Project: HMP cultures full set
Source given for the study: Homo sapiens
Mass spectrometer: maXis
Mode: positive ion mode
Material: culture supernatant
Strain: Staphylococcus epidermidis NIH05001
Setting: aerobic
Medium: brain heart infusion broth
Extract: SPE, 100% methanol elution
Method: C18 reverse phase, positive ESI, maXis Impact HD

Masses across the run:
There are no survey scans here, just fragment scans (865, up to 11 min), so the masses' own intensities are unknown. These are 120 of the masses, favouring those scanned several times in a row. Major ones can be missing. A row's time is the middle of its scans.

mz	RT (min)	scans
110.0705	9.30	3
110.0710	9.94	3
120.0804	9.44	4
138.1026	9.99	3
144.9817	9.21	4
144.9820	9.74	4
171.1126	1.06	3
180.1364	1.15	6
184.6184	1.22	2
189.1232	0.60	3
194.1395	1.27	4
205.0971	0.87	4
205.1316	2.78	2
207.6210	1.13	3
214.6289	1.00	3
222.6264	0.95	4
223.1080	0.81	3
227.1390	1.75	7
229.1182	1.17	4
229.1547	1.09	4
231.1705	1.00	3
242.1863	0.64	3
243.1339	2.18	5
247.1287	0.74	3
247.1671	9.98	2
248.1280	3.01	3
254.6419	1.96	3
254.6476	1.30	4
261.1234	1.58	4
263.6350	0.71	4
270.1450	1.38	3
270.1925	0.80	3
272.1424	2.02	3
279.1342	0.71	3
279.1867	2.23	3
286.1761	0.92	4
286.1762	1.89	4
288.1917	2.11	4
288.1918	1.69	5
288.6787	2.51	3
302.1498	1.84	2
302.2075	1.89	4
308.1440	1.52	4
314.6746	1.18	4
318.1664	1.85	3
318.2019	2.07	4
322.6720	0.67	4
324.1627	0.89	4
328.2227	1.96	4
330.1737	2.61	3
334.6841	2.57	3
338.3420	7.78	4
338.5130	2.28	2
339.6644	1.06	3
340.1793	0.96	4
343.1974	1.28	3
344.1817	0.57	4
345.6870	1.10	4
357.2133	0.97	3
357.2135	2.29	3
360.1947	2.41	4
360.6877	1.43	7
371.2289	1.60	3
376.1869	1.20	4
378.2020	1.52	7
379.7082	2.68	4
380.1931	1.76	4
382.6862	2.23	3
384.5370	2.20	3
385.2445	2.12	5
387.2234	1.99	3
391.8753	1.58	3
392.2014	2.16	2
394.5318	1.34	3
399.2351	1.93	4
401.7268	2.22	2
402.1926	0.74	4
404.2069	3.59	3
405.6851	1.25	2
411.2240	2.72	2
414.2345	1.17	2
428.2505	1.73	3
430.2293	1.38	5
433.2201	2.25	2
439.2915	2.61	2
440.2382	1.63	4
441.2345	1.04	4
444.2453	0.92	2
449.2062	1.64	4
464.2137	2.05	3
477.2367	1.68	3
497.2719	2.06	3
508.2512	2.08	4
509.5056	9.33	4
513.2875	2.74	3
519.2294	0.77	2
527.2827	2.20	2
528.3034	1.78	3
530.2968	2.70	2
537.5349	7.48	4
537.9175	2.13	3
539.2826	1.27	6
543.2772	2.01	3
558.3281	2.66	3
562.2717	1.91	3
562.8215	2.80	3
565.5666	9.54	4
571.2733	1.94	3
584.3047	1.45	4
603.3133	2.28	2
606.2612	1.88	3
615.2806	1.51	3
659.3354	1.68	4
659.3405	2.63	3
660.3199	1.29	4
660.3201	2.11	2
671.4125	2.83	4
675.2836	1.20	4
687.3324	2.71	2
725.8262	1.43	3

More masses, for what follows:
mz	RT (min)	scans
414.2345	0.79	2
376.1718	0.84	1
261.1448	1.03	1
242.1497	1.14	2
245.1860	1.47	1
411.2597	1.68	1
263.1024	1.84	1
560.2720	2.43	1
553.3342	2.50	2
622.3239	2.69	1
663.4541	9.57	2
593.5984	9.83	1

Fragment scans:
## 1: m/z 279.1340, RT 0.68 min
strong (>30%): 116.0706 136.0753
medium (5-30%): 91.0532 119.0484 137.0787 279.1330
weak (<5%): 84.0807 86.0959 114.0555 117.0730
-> [M+H]+, C14H18N2O4, NC(Cc1ccc(O)cc1)C(=O)N1CCCC1C(=O)O, tyrosyl-proline [level 2] Regioisomers cannot be ruled out by MS2.
Fragment ions:
- m/z 84.0807 C5H10N+
- m/z 86.0959 C5H12N+
- m/z 91.0532 C7H7+ benzyl/tropylium
- m/z 114.0555 C5H8NO2+ from *N1CCCC1C(=O)O
- m/z 116.0706 C5H10NO2+ from *N1CCCC1C(=O)O
- m/z 119.0484 C8H7O+
- m/z 136.0753 C8H10NO+ tyrosine immonium
- m/z 279.1330 C14H19N2O4+ precursor

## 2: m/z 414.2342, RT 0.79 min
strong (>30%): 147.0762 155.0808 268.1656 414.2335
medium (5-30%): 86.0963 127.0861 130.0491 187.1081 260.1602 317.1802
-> Tentatively CC(C)CC(NC(=O)CNC(=O)C1CCCN1)C(=O)NC(CCC(N)=O)C(=O)O or a related isomer (C18H31N5O6, [M+H]+). Confidence 0.50.
Fragment ions:
- m/z 86.0963 C5H12N+
- m/z 127.0861 C6H11N2O+
- m/z 130.0491 C5H8NO3+
- m/z 147.0762 C5H11N2O3+
- m/z 155.0808 C7H11N2O2+
- m/z 187.1081 C8H15N2O3+
- m/z 260.1602 C11H22N3O4+
- m/z 268.1656 C13H22N3O3+
- m/z 317.1802 C13H25N4O5+ (loss of C5H7NO)
- m/z 414.2335 C18H32N5O6+ precursor
Candidates for C18H31N5O6 [M+H]+, with the chance of each:
- CC(C)CC(NC(=O)CNC(=O)C1CCCN1)C(=O)NC(CCC(N)=O)C(=O)O 23%
- CCC(C)C(NC(=O)CNC(=O)C1CCCN1)C(=O)NC(CCC(N)=O)C(=O)O (in silico) 4%
- something else 73%

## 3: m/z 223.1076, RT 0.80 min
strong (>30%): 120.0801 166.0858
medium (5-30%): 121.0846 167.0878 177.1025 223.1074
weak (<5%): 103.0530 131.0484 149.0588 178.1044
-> Glycyl-L-phenylalanine, C11H14N2O3, [M+H]+, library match (level 2). SMILES NCC(=O)NC(Cc1ccccc1)C(=O)O. Class: Carboxylic acids and derivatives.
Fragment ions:
- m/z 103.0530 C8H7+
- m/z 120.0801 C8H10N+ phenylalanine immonium
- m/z 131.0484 C9H7O+ (loss of C2H8N2O2)
- m/z 149.0588 C9H9O2+ from *C(Cc1ccccc1)C(=O)O
- m/z 166.0858 C9H12NO2+ from *NC(Cc1ccccc1)C(=O)O
- m/z 177.1025 C10H13N2O+ (loss of CH2O2)
- m/z 223.1074 C11H15N2O3+ precursor

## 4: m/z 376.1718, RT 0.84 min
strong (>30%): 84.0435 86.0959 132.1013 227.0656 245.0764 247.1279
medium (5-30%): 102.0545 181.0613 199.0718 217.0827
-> Tentatively Glu-Asp-Ile, CCC(C)C(NC(=O)C(CC(=O)O)NC(=O)C(N)CCC(=O)O)C(=O)O or a related isomer (C15H25N3O8, [M+H]+). Confidence 0.52. Likely class: Polypeptides.
Fragment ions:
- m/z 84.0435 C4H6NO+
- m/z 86.0959 C5H12N+
- m/z 102.0545 C4H8NO2+
- m/z 132.1013 C6H14NO2+
- m/z 181.0613 C8H9N2O3+
- m/z 199.0718 C8H11N2O4+
- m/z 217.0827 C8H13N2O5+
- m/z 227.0656 C9H11N2O5+
- m/z 245.0764 C9H13N2O6+
- m/z 247.1279 C10H19N2O5+
Candidates for C15H25N3O8 [M+H]+, with the chance of each:
- Glu-Asp-Ile, CCC(C)C(NC(=O)C(CC(=O)O)NC(=O)C(N)CCC(=O)O)C(=O)O 28%
- Glu-Asp-Leu, CC(C)CC(NC(=O)C(CC(=O)O)NC(=O)C(N)CCC(=O)O)C(=O)O 5%
- something else 67%

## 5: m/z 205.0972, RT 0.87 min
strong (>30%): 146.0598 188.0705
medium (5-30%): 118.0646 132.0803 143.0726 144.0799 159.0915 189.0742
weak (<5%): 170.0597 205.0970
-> C11H12N2O2, seen as [M+H]+. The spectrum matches Tryptophan, NC(Cc1c[nH]c2ccccc12)C(=O)O (MSI level 2). Ambiguous: O=C(O)CNCc1c[nH]c2ccccc12 fits too. Belongs to Indoles and derivatives.
Fragment ions:
- m/z 118.0646 C8H8N+ (loss of C3H5NO2)
- m/z 132.0803 C9H10N+ (loss of C2H3NO2)
- m/z 144.0799 C10H10N+ (loss of CH3NO2)
- m/z 146.0598 C9H8NO+ (loss of C2H5NO)
- m/z 159.0915 C10H11N2+ (loss of CH2O2)
- m/z 170.0597 C11H8NO+ (loss of H2O + NH3)
- m/z 188.0705 C11H10NO2+ (loss of NH3)
- m/z 205.0970 C11H13N2O2+ precursor

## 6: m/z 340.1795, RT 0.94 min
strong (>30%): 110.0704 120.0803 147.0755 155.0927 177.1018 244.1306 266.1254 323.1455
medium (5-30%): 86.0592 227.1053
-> [M+H]+ of C18H21N5O2; probably Alogliptin, Cn1c(=O)cc(N2CCCC(N)C2)n(Cc2ccccc2C#N)c1=O or a near isomer. A better scan would help confirm this. Confidence 0.73.
Fragment ions:
- m/z 86.0592 C4H8NO+
- m/z 110.0704 C5H8N3+
- m/z 120.0803 C8H10N+
- m/z 155.0927 C6H11N4O+
- m/z 177.1018 C10H13N2O+
- m/z 227.1053 C15H15O2+
Candidates for C18H21N5O2 [M+H]+, with the chance of each:
- Alogliptin, Cn1c(=O)cc(N2CCCC(N)C2)n(Cc2ccccc2C#N)c1=O 42%
- something else 58%

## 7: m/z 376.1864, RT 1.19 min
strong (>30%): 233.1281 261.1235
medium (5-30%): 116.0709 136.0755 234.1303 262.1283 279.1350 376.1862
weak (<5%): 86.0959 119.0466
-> [M+H]+ of C19H25N3O5; probably Pro-Tyr-Pro, O=C(NC(Cc1ccc(O)cc1)C(=O)N1CCCC1C(=O)O)C1CCCN1 or a near isomer. Confidence 0.73.
Fragment ions:
- m/z 86.0959 C5H12N+
- m/z 116.0709 C5H10NO2+
- m/z 136.0755 C8H10NO+
- m/z 233.1281 C13H17N2O2+
- m/z 261.1235 C14H17N2O3+
- m/z 279.1350 C14H19N2O4+ (loss of C5H7NO)
- m/z 376.1862 C19H26N3O5+ precursor

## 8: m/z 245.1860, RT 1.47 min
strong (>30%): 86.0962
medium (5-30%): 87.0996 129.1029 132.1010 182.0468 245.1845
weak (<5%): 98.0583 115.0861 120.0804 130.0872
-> [M+H]+ of C12H24N2O3; probably H-Ile-Leu-OH, CCC(C)C(N)C(=O)NC(CC(C)C)C(=O)O or a near isomer. Confidence 0.76.
Fragment ions:
- m/z 86.0962 C5H12N+
- m/z 120.0804 C8H10N+
- m/z 129.1029 C6H13N2O+
- m/z 132.1010 C6H14NO2+
- m/z 245.1845 C12H25N2O3+ precursor

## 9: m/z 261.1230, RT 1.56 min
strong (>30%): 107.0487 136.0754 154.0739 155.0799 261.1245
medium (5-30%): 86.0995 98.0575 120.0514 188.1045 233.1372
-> Formula C14H16N2O3, ion [M+H]+. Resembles cyclo(tyrosyl-prolyl) (O=C1C(Cc2ccc(O)cc2)N=C(O)C2CCCN12) but not peak for peak; possibly an isomer.
Fragment ions:
- m/z 107.0487 C7H7O+
- m/z 136.0754 C8H10NO+
- m/z 154.0739 C7H10N2O2+•
- m/z 155.0799 C7H11N2O2+
- m/z 261.1245 C14H17N2O3+ precursor

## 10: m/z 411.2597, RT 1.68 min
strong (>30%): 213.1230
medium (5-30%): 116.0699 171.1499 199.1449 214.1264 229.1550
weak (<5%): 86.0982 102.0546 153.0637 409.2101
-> [M+H]+ of C20H34N4O5; probably CC(C)C(N)C(=O)NC(C(=O)N1CCCC1C(=O)N1CCCC1C(=O)O)C(C)C or a near isomer. Confidence 0.74.
Fragment ions:
- m/z 102.0546 C4H8NO2+
- m/z 116.0699 C5H10NO2+
- m/z 171.1499 C9H19N2O+
- m/z 199.1449 C10H19N2O2+
- m/z 213.1230 C10H17N2O3+
- m/z 229.1550 C11H21N2O3+

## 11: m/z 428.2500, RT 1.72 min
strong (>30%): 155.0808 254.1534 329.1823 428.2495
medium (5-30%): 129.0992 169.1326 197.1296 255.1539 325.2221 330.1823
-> [M+H]+ of C19H33N5O6; probably CC(C)C(N)C(=O)N1CCCC1C(=O)NCC(=O)NC(C(=O)NCC(=O)O)C(C)C or a near isomer. Confidence 0.75. Likely class: Polypeptides.
Fragment ions:
- m/z 155.0808 C7H11N2O2+
- m/z 169.1326 C9H17N2O+
- m/z 254.1534 C17H20NO+
- m/z 325.2221 C16H29N4O3+
- m/z 329.1823 C14H25N4O5+ (loss of C5H9NO)
- m/z 330.1823 C18H24N3O3+
- m/z 428.2495 C19H34N5O6+ precursor

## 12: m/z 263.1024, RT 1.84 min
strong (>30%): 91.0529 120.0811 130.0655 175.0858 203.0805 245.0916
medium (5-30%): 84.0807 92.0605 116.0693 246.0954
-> Tentatively O=C(O)CC1NC(=O)C(Cc2ccccc2)NC1=O or a related isomer (C13H14N2O4, [M+H]+). Confidence 0.62. Likely class: Carboxylic acids and derivatives.
Fragment ions:
- m/z 84.0807 C5H10N+
- m/z 91.0529 C7H7+
- m/z 92.0605 C7H8+•
- m/z 116.0693 C5H10NO2+
- m/z 120.0811 C8H10N+
- m/z 130.0655 C9H8N+
- m/z 175.0858 C10H11N2O+ (loss of C3H4O3)
- m/z 203.0805 C11H11N2O2+ (loss of C2H4O2)
- m/z 245.0916 C13H13N2O3+ (loss of H2O)

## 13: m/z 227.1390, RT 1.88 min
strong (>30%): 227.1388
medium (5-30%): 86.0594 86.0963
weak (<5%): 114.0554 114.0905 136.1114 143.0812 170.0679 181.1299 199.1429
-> C11H18N2O3, seen as [M+H]+. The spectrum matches cyclo(L-Leu-L-4-Hyp), N12CC(O)CC1C(=O)NC(CC(C)C)C2=O (MSI level 2). Stereochemistry is not determined. Compound class: Organic acids and derivatives / Carboxylic acids and derivatives.
Fragment ions:
- m/z 86.0594 C4H8NO+
- m/z 86.0963 C5H12N+
- m/z 114.0554 C5H8NO2+
- m/z 114.0905 C6H12NO+
- m/z 136.1114 C9H14N+ (loss of C2H5NO3)
- m/z 143.0812 C6H11N2O2+ (loss of C5H8O)
- m/z 199.1429 C10H19N2O2+ (loss of CO)
- m/z 227.1388 C11H19N2O3+ precursor

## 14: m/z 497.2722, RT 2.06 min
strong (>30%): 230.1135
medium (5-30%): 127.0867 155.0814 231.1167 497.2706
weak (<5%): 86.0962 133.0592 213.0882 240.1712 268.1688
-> Tentatively CCC(C)C(NC(=O)C1CCCN1C(=O)CN)C(=O)N1CCCC1C(=O)NC(CC(N)=O)C(=O)O or a related isomer (C22H36N6O7, [M+H]+). Confidence 0.52. Likely class: Polypeptides.
Fragment ions:
- m/z 127.0867 C6H11N2O+
- m/z 155.0814 C7H11N2O2+
- m/z 230.1135 C9H16N3O4+
- m/z 268.1688 C18H22NO+
- m/z 497.2706 C22H37N6O7+ precursor

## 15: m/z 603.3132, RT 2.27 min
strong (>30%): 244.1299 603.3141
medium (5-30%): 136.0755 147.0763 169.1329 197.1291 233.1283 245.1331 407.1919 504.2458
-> [M+H]+ of C29H42N6O8; probably CC(C)C(N)C(=O)N1CCCC1C(=O)NC(Cc1ccc(O)cc1)C(=O)N1CCCC1C(=O)NC(CCC(N)=O)C(=O)O or a near isomer. Confidence 0.77. Likely class: Polypeptides.
Fragment ions:
- m/z 136.0755 C8H10NO+
- m/z 147.0763 C5H11N2O3+
- m/z 169.1329 C9H17N2O+
- m/z 197.1291 C10H17N2O2+
- m/z 233.1283 C13H17N2O2+
- m/z 407.1919 C19H27N4O6+
- m/z 504.2458 C24H34N5O7+ (loss of C5H9NO)
- m/z 603.3141 C29H43N6O8+ precursor

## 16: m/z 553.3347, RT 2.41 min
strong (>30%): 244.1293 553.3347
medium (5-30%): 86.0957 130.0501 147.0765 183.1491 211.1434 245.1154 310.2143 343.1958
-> Tentatively CC(C)CC(N)C(=O)N1CCCC1C(=O)NC(C(=O)N1CCCC1C(=O)NC(CCC(N)=O)C(=O)O)C(C)C or a related isomer (C26H44N6O7, [M+H]+). Confidence 0.58.
Fragment ions:
- m/z 86.0957 C5H12N+
- m/z 130.0501 C5H8NO3+
- m/z 147.0765 C5H11N2O3+
- m/z 183.1491 C10H19N2O+
- m/z 211.1434 C11H19N2O2+
- m/z 244.1293 C10H18N3O4+
- m/z 343.1958 C15H27N4O5+
- m/z 553.3347 C26H45N6O7+ precursor

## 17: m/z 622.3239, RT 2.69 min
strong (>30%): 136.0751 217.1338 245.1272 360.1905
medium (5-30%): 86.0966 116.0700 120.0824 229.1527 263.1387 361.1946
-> Tentatively CC(C)C(NC(=O)C(N)Cc1ccc(O)cc1)C(=O)N1CCCC1C(=O)NC(Cc1ccccc1)C(=O)N1CCCC1C(=O)O or a related isomer (C33H43N5O7, [M+H]+). Confidence 0.51.
Fragment ions:
- m/z 86.0966 C5H12N+
- m/z 116.0700 C5H10NO2+
- m/z 136.0751 C8H10NO+
- m/z 217.1338 C13H17N2O+
- m/z 245.1272 C14H17N2O2+
- m/z 263.1387 C14H19N2O3+
- m/z 360.1905 C19H26N3O4+
Candidates for C33H43N5O7 [M+H]+, with the chance of each:
- CC(C)C(NC(=O)C(N)Cc1ccc(O)cc1)C(=O)N1CCCC1C(=O)NC(Cc1ccccc1)C(=O)N1CCCC1C(=O)O 41%
- CC(C)C(N)C(=O)NC(Cc1ccc(O)cc1)C(=O)N1CCCC1C(=O)NC(Cc1ccccc1)C(=O)N1CCCC1C(=O)O (in silico) 8%
- something else 51%

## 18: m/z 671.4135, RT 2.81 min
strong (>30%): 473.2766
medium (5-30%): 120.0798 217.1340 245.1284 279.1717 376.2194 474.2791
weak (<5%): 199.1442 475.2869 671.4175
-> Tentatively CC(C)CC(NC(=O)C(Cc1ccccc1)NC(=O)C1CCCN1C(=O)C1CCCN1C(=O)C(NC(=O)C(N)C(C)C)C(C)C)C(=O)O or a related isomer (C35H54N6O7, [M+H]+). Confidence 0.58. Likely class: Polypeptides.
Fragment ions:
- m/z 120.0798 C8H10N+
- m/z 199.1442 C10H19N2O2+
- m/z 217.1340 C13H17N2O+
- m/z 245.1284 C14H17N2O2+
- m/z 473.2766 C25H37N4O5+
- m/z 671.4175 C35H55N6O7+ precursor

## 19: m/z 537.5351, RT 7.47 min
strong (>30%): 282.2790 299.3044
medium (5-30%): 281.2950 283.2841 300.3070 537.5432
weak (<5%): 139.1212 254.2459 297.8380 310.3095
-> Tentatively N-[2-(hexadecanoylamino)ethyl]hexadecanamide, CCCCCCCCCCCCCCCC(=O)NCCNC(=O)CCCCCCCCCCCCCCC or a related isomer (C34H68N2O2, [M+H]+). Confidence 0.67. Likely class: Fatty Acyls.
Fragment ions:
- m/z 281.2950 C18H37N2+
- m/z 282.2790 C18H36NO+
- m/z 299.3044 C18H39N2O+

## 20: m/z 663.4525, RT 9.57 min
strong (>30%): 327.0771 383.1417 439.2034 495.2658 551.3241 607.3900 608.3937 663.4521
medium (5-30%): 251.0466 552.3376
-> Level 3: C42H63O4P | [M+H]+ | Tris(2,4-di-tert-butylphenyl)phosphate or isomer | CC(C)(C)c1cc(C(C)(C)C)ccc1OP(=O)(Oc1ccc(C(C)(C)C)cc1C(C)(C)C)Oc1ccc(C(C)(C)C)cc1C(C)(C)C. Class: Organic phosphoric acids and derivatives.
Fragment ions:
- m/z 383.1417 C22H24O4P+
- m/z 439.2034 C26H32O4P+
- m/z 495.2658 C30H40O4P+
- m/z 551.3241 C34H48O4P+
- m/z 552.3376 C34H49O4P+•
- m/z 607.3900 C38H56O4P+ (loss of C4H8)
- m/z 663.4521 C42H64O4P+ precursor

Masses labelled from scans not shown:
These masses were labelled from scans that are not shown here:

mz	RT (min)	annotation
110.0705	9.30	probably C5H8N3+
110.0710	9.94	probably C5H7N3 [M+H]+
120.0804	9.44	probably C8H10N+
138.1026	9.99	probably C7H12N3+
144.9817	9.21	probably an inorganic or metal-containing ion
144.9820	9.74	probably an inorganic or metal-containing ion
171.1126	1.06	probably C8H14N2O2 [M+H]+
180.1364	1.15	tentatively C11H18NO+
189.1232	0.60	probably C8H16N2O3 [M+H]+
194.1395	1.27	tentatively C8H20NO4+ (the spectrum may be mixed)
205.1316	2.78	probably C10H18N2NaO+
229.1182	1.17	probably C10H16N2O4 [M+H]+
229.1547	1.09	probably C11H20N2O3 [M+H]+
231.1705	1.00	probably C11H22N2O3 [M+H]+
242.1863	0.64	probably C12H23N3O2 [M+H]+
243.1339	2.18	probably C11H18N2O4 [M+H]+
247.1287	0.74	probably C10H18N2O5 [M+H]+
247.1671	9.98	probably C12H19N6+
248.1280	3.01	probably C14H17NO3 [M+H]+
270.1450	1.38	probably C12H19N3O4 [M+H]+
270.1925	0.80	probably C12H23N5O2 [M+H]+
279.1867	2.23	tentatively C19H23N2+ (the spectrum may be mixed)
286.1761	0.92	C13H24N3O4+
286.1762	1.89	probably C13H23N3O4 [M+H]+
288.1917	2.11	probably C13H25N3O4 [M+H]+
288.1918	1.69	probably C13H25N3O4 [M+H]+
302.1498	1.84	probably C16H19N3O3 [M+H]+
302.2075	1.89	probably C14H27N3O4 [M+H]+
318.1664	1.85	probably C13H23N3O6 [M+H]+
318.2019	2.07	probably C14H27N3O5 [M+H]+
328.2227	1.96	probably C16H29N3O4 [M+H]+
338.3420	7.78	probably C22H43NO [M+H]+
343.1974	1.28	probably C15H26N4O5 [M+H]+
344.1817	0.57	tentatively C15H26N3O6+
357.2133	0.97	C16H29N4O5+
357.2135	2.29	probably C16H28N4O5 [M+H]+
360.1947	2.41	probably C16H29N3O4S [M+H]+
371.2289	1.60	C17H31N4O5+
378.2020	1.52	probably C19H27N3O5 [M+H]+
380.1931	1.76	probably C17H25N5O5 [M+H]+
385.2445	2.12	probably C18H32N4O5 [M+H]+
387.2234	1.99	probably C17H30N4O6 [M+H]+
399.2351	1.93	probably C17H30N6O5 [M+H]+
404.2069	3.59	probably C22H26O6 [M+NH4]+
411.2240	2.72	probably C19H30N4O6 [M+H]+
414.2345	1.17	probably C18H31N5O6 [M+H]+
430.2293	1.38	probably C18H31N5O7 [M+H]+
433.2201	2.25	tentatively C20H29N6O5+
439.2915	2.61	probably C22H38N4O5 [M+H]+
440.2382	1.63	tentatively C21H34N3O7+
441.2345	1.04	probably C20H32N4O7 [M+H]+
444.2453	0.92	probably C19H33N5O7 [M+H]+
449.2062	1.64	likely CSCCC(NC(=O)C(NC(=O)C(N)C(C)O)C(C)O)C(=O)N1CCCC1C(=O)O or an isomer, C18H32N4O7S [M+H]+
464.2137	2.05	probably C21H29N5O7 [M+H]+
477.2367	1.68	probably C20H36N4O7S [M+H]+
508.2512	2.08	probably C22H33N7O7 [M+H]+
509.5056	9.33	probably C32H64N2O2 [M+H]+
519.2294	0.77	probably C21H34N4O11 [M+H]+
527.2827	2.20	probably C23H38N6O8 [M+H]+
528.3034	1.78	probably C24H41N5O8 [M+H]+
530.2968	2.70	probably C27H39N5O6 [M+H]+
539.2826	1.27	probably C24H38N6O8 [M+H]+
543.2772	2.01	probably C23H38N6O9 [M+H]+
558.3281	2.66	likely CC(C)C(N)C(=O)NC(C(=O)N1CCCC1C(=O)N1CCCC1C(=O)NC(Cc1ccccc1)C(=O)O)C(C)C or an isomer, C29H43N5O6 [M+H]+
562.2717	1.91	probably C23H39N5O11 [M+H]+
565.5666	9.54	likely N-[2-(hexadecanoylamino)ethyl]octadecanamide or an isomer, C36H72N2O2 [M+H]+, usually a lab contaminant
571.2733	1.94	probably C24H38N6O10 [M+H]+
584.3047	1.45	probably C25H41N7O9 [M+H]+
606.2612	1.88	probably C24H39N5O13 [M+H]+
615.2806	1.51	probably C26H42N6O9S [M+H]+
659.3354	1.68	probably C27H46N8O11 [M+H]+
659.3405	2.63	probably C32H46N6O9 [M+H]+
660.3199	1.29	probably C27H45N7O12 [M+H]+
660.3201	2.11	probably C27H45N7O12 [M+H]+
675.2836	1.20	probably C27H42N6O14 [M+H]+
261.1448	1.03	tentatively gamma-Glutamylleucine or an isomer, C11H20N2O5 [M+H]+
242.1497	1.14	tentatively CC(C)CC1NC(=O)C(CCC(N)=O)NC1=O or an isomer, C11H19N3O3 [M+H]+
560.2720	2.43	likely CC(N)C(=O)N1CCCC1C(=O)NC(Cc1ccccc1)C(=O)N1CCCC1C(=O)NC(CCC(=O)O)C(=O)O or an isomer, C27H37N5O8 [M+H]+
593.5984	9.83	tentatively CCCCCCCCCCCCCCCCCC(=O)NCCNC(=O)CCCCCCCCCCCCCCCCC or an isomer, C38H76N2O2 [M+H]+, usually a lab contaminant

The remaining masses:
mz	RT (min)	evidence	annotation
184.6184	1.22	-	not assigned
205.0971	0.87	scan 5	putatively Tryptophan or an isomer, C11H12N2O2 [M+H]+
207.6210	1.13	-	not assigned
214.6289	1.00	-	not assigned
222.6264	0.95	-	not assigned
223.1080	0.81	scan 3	putatively Glycyl-L-phenylalanine, C11H14N2O3 [M+H]+
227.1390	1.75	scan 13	putatively cyclo(L-Leu-L-4-Hyp) or an isomer, C11H18N2O3 [M+H]+
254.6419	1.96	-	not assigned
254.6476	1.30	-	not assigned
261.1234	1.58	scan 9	tentatively cyclo(tyrosyl-prolyl) or an isomer, C14H16N2O3 [M+H]+
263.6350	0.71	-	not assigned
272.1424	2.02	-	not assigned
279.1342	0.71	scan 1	putatively tyrosyl-proline, C14H18N2O4 [M+H]+
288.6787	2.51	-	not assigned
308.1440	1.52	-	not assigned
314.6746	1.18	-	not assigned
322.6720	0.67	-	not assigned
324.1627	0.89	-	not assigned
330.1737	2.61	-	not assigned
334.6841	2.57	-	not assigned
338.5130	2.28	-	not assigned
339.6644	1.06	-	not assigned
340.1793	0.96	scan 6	likely Alogliptin or an isomer, C18H21N5O2 [M+H]+
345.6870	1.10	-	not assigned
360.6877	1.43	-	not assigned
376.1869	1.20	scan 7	likely Pro-Tyr-Pro or an isomer, C19H25N3O5 [M+H]+
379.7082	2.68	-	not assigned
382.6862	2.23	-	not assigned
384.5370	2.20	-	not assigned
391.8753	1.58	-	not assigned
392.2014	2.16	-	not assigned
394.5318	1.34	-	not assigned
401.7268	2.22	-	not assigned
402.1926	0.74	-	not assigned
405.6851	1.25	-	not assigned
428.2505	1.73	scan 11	likely CC(C)C(N)C(=O)N1CCCC1C(=O)NCC(=O)NC(C(=O)NCC(=O)O)C(C)C or an isomer, C19H33N5O6 [M+H]+
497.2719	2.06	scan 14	tentatively CCC(C)C(NC(=O)C1CCCN1C(=O)CN)C(=O)N1CCCC1C(=O)NC(CC(N)=O)C(=O)O or an isomer, C22H36N6O7 [M+H]+
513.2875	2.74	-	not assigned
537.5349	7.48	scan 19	tentatively N-[2-(hexadecanoylamino)ethyl]hexadecanamide or an isomer, C34H68N2O2 [M+H]+, usually a lab contaminant
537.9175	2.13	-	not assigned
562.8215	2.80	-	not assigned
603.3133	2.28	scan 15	likely CC(C)C(N)C(=O)N1CCCC1C(=O)NC(Cc1ccc(O)cc1)C(=O)N1CCCC1C(=O)NC(CCC(N)=O)C(=O)O or an isomer, C29H42N6O8 [M+H]+
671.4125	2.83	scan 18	tentatively CC(C)CC(NC(=O)C(Cc1ccccc1)NC(=O)C1CCCN1C(=O)C1CCCN1C(=O)C(NC(=O)C(N)C(C)C)C(C)C)C(=O)O or an isomer, C35H54N6O7 [M+H]+
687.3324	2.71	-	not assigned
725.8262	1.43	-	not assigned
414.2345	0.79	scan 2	tentatively CC(C)CC(NC(=O)CNC(=O)C1CCCN1)C(=O)NC(CCC(N)=O)C(=O)O or an isomer, C18H31N5O6 [M+H]+
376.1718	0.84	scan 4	tentatively Glu-Asp-Ile or an isomer, C15H25N3O8 [M+H]+
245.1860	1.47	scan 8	likely H-Ile-Leu-OH or an isomer, C12H24N2O3 [M+H]+
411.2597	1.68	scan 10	likely CC(C)C(N)C(=O)NC(C(=O)N1CCCC1C(=O)N1CCCC1C(=O)O)C(C)C or an isomer, C20H34N4O5 [M+H]+
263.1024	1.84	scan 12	tentatively O=C(O)CC1NC(=O)C(Cc2ccccc2)NC1=O or an isomer, C13H14N2O4 [M+H]+
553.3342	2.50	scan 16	tentatively CC(C)CC(N)C(=O)N1CCCC1C(=O)NC(C(=O)N1CCCC1C(=O)NC(CCC(N)=O)C(=O)O)C(C)C or an isomer, C26H44N6O7 [M+H]+
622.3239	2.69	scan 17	tentatively CC(C)C(NC(=O)C(N)Cc1ccc(O)cc1)C(=O)N1CCCC1C(=O)NC(Cc1ccccc1)C(=O)N1CCCC1C(=O)O or an isomer, C33H43N5O7 [M+H]+
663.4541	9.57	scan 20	tentatively Tris(2,4-di-tert-butylphenyl)phosphate or an isomer, C42H63O4P [M+H]+, usually a lab contaminant

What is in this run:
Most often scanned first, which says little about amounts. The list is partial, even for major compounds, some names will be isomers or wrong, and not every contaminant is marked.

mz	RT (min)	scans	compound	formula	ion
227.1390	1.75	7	putatively cyclo(L-Leu-L-4-Hyp) or an isomer	C11H18N2O3	[M+H]+
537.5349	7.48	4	tentatively N-[2-(hexadecanoylamino)ethyl]hexadecanamide or an isomer, usually a lab contaminant	C34H68N2O2	[M+H]+
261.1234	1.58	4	tentatively cyclo(tyrosyl-prolyl) or an isomer	C14H16N2O3	[M+H]+
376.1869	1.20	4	likely Pro-Tyr-Pro or an isomer	C19H25N3O5	[M+H]+
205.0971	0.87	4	putatively Tryptophan or an isomer	C11H12N2O2	[M+H]+
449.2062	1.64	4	likely CSCCC(NC(=O)C(NC(=O)C(N)C(C)O)C(C)O)C(=O)N1CCCC1C(=O)O or an isomer	C18H32N4O7S	[M+H]+
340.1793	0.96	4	likely Alogliptin or an isomer	C18H21N5O2	[M+H]+
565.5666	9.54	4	likely N-[2-(hexadecanoylamino)ethyl]octadecanamide or an isomer, usually a lab contaminant	C36H72N2O2	[M+H]+
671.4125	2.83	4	tentatively CC(C)CC(NC(=O)C(Cc1ccccc1)NC(=O)C1CCCN1C(=O)C1CCCN1C(=O)C(NC(=O)C(N)C(C)C)C(C)C)C(=O)O or an isomer	C35H54N6O7	[M+H]+
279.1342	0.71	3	putatively tyrosyl-proline	C14H18N2O4	[M+H]+
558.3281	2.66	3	likely CC(C)C(N)C(=O)NC(C(=O)N1CCCC1C(=O)N1CCCC1C(=O)NC(Cc1ccccc1)C(=O)O)C(C)C or an isomer	C29H43N5O6	[M+H]+
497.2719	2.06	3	tentatively CCC(C)C(NC(=O)C1CCCN1C(=O)CN)C(=O)N1CCCC1C(=O)NC(CC(N)=O)C(=O)O or an isomer	C22H36N6O7	[M+H]+
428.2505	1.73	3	likely CC(C)C(N)C(=O)N1CCCC1C(=O)NCC(=O)NC(C(=O)NCC(=O)O)C(C)C or an isomer	C19H33N5O6	[M+H]+
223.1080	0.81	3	putatively Glycyl-L-phenylalanine	C11H14N2O3	[M+H]+
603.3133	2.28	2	likely CC(C)C(N)C(=O)N1CCCC1C(=O)NC(Cc1ccc(O)cc1)C(=O)N1CCCC1C(=O)NC(CCC(N)=O)C(=O)O or an isomer	C29H42N6O8	[M+H]+
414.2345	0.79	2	tentatively CC(C)CC(NC(=O)CNC(=O)C1CCCN1)C(=O)NC(CCC(N)=O)C(=O)O or an isomer	C18H31N5O6	[M+H]+
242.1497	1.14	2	tentatively CC(C)CC1NC(=O)C(CCC(N)=O)NC1=O or an isomer	C11H19N3O3	[M+H]+
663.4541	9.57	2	tentatively Tris(2,4-di-tert-butylphenyl)phosphate or an isomer, usually a lab contaminant	C42H63O4P	[M+H]+
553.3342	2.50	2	tentatively CC(C)CC(N)C(=O)N1CCCC1C(=O)NC(C(=O)N1CCCC1C(=O)NC(CCC(N)=O)C(=O)O)C(C)C or an isomer	C26H44N6O7	[M+H]+
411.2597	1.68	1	likely CC(C)C(N)C(=O)NC(C(=O)N1CCCC1C(=O)N1CCCC1C(=O)O)C(C)C or an isomer	C20H34N4O5	[M+H]+
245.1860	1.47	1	likely H-Ile-Leu-OH or an isomer	C12H24N2O3	[M+H]+
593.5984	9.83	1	tentatively CCCCCCCCCCCCCCCCCC(=O)NCCNC(=O)CCCCCCCCCCCCCCCCC or an isomer, usually a lab contaminant	C38H76N2O2	[M+H]+
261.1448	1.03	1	tentatively gamma-Glutamylleucine or an isomer	C11H20N2O5	[M+H]+
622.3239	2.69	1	tentatively CC(C)C(NC(=O)C(N)Cc1ccc(O)cc1)C(=O)N1CCCC1C(=O)NC(Cc1ccccc1)C(=O)N1CCCC1C(=O)O or an isomer	C33H43N5O7	[M+H]+
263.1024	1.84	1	tentatively O=C(O)CC1NC(=O)C(Cc2ccccc2)NC1=O or an isomer	C13H14N2O4	[M+H]+
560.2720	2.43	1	likely CC(N)C(=O)N1CCCC1C(=O)NC(Cc1ccccc1)C(=O)N1CCCC1C(=O)NC(CCC(=O)O)C(=O)O or an isomer	C27H37N5O8	[M+H]+
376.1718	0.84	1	tentatively Glu-Asp-Ile or an isomer	C15H25N3O8	[M+H]+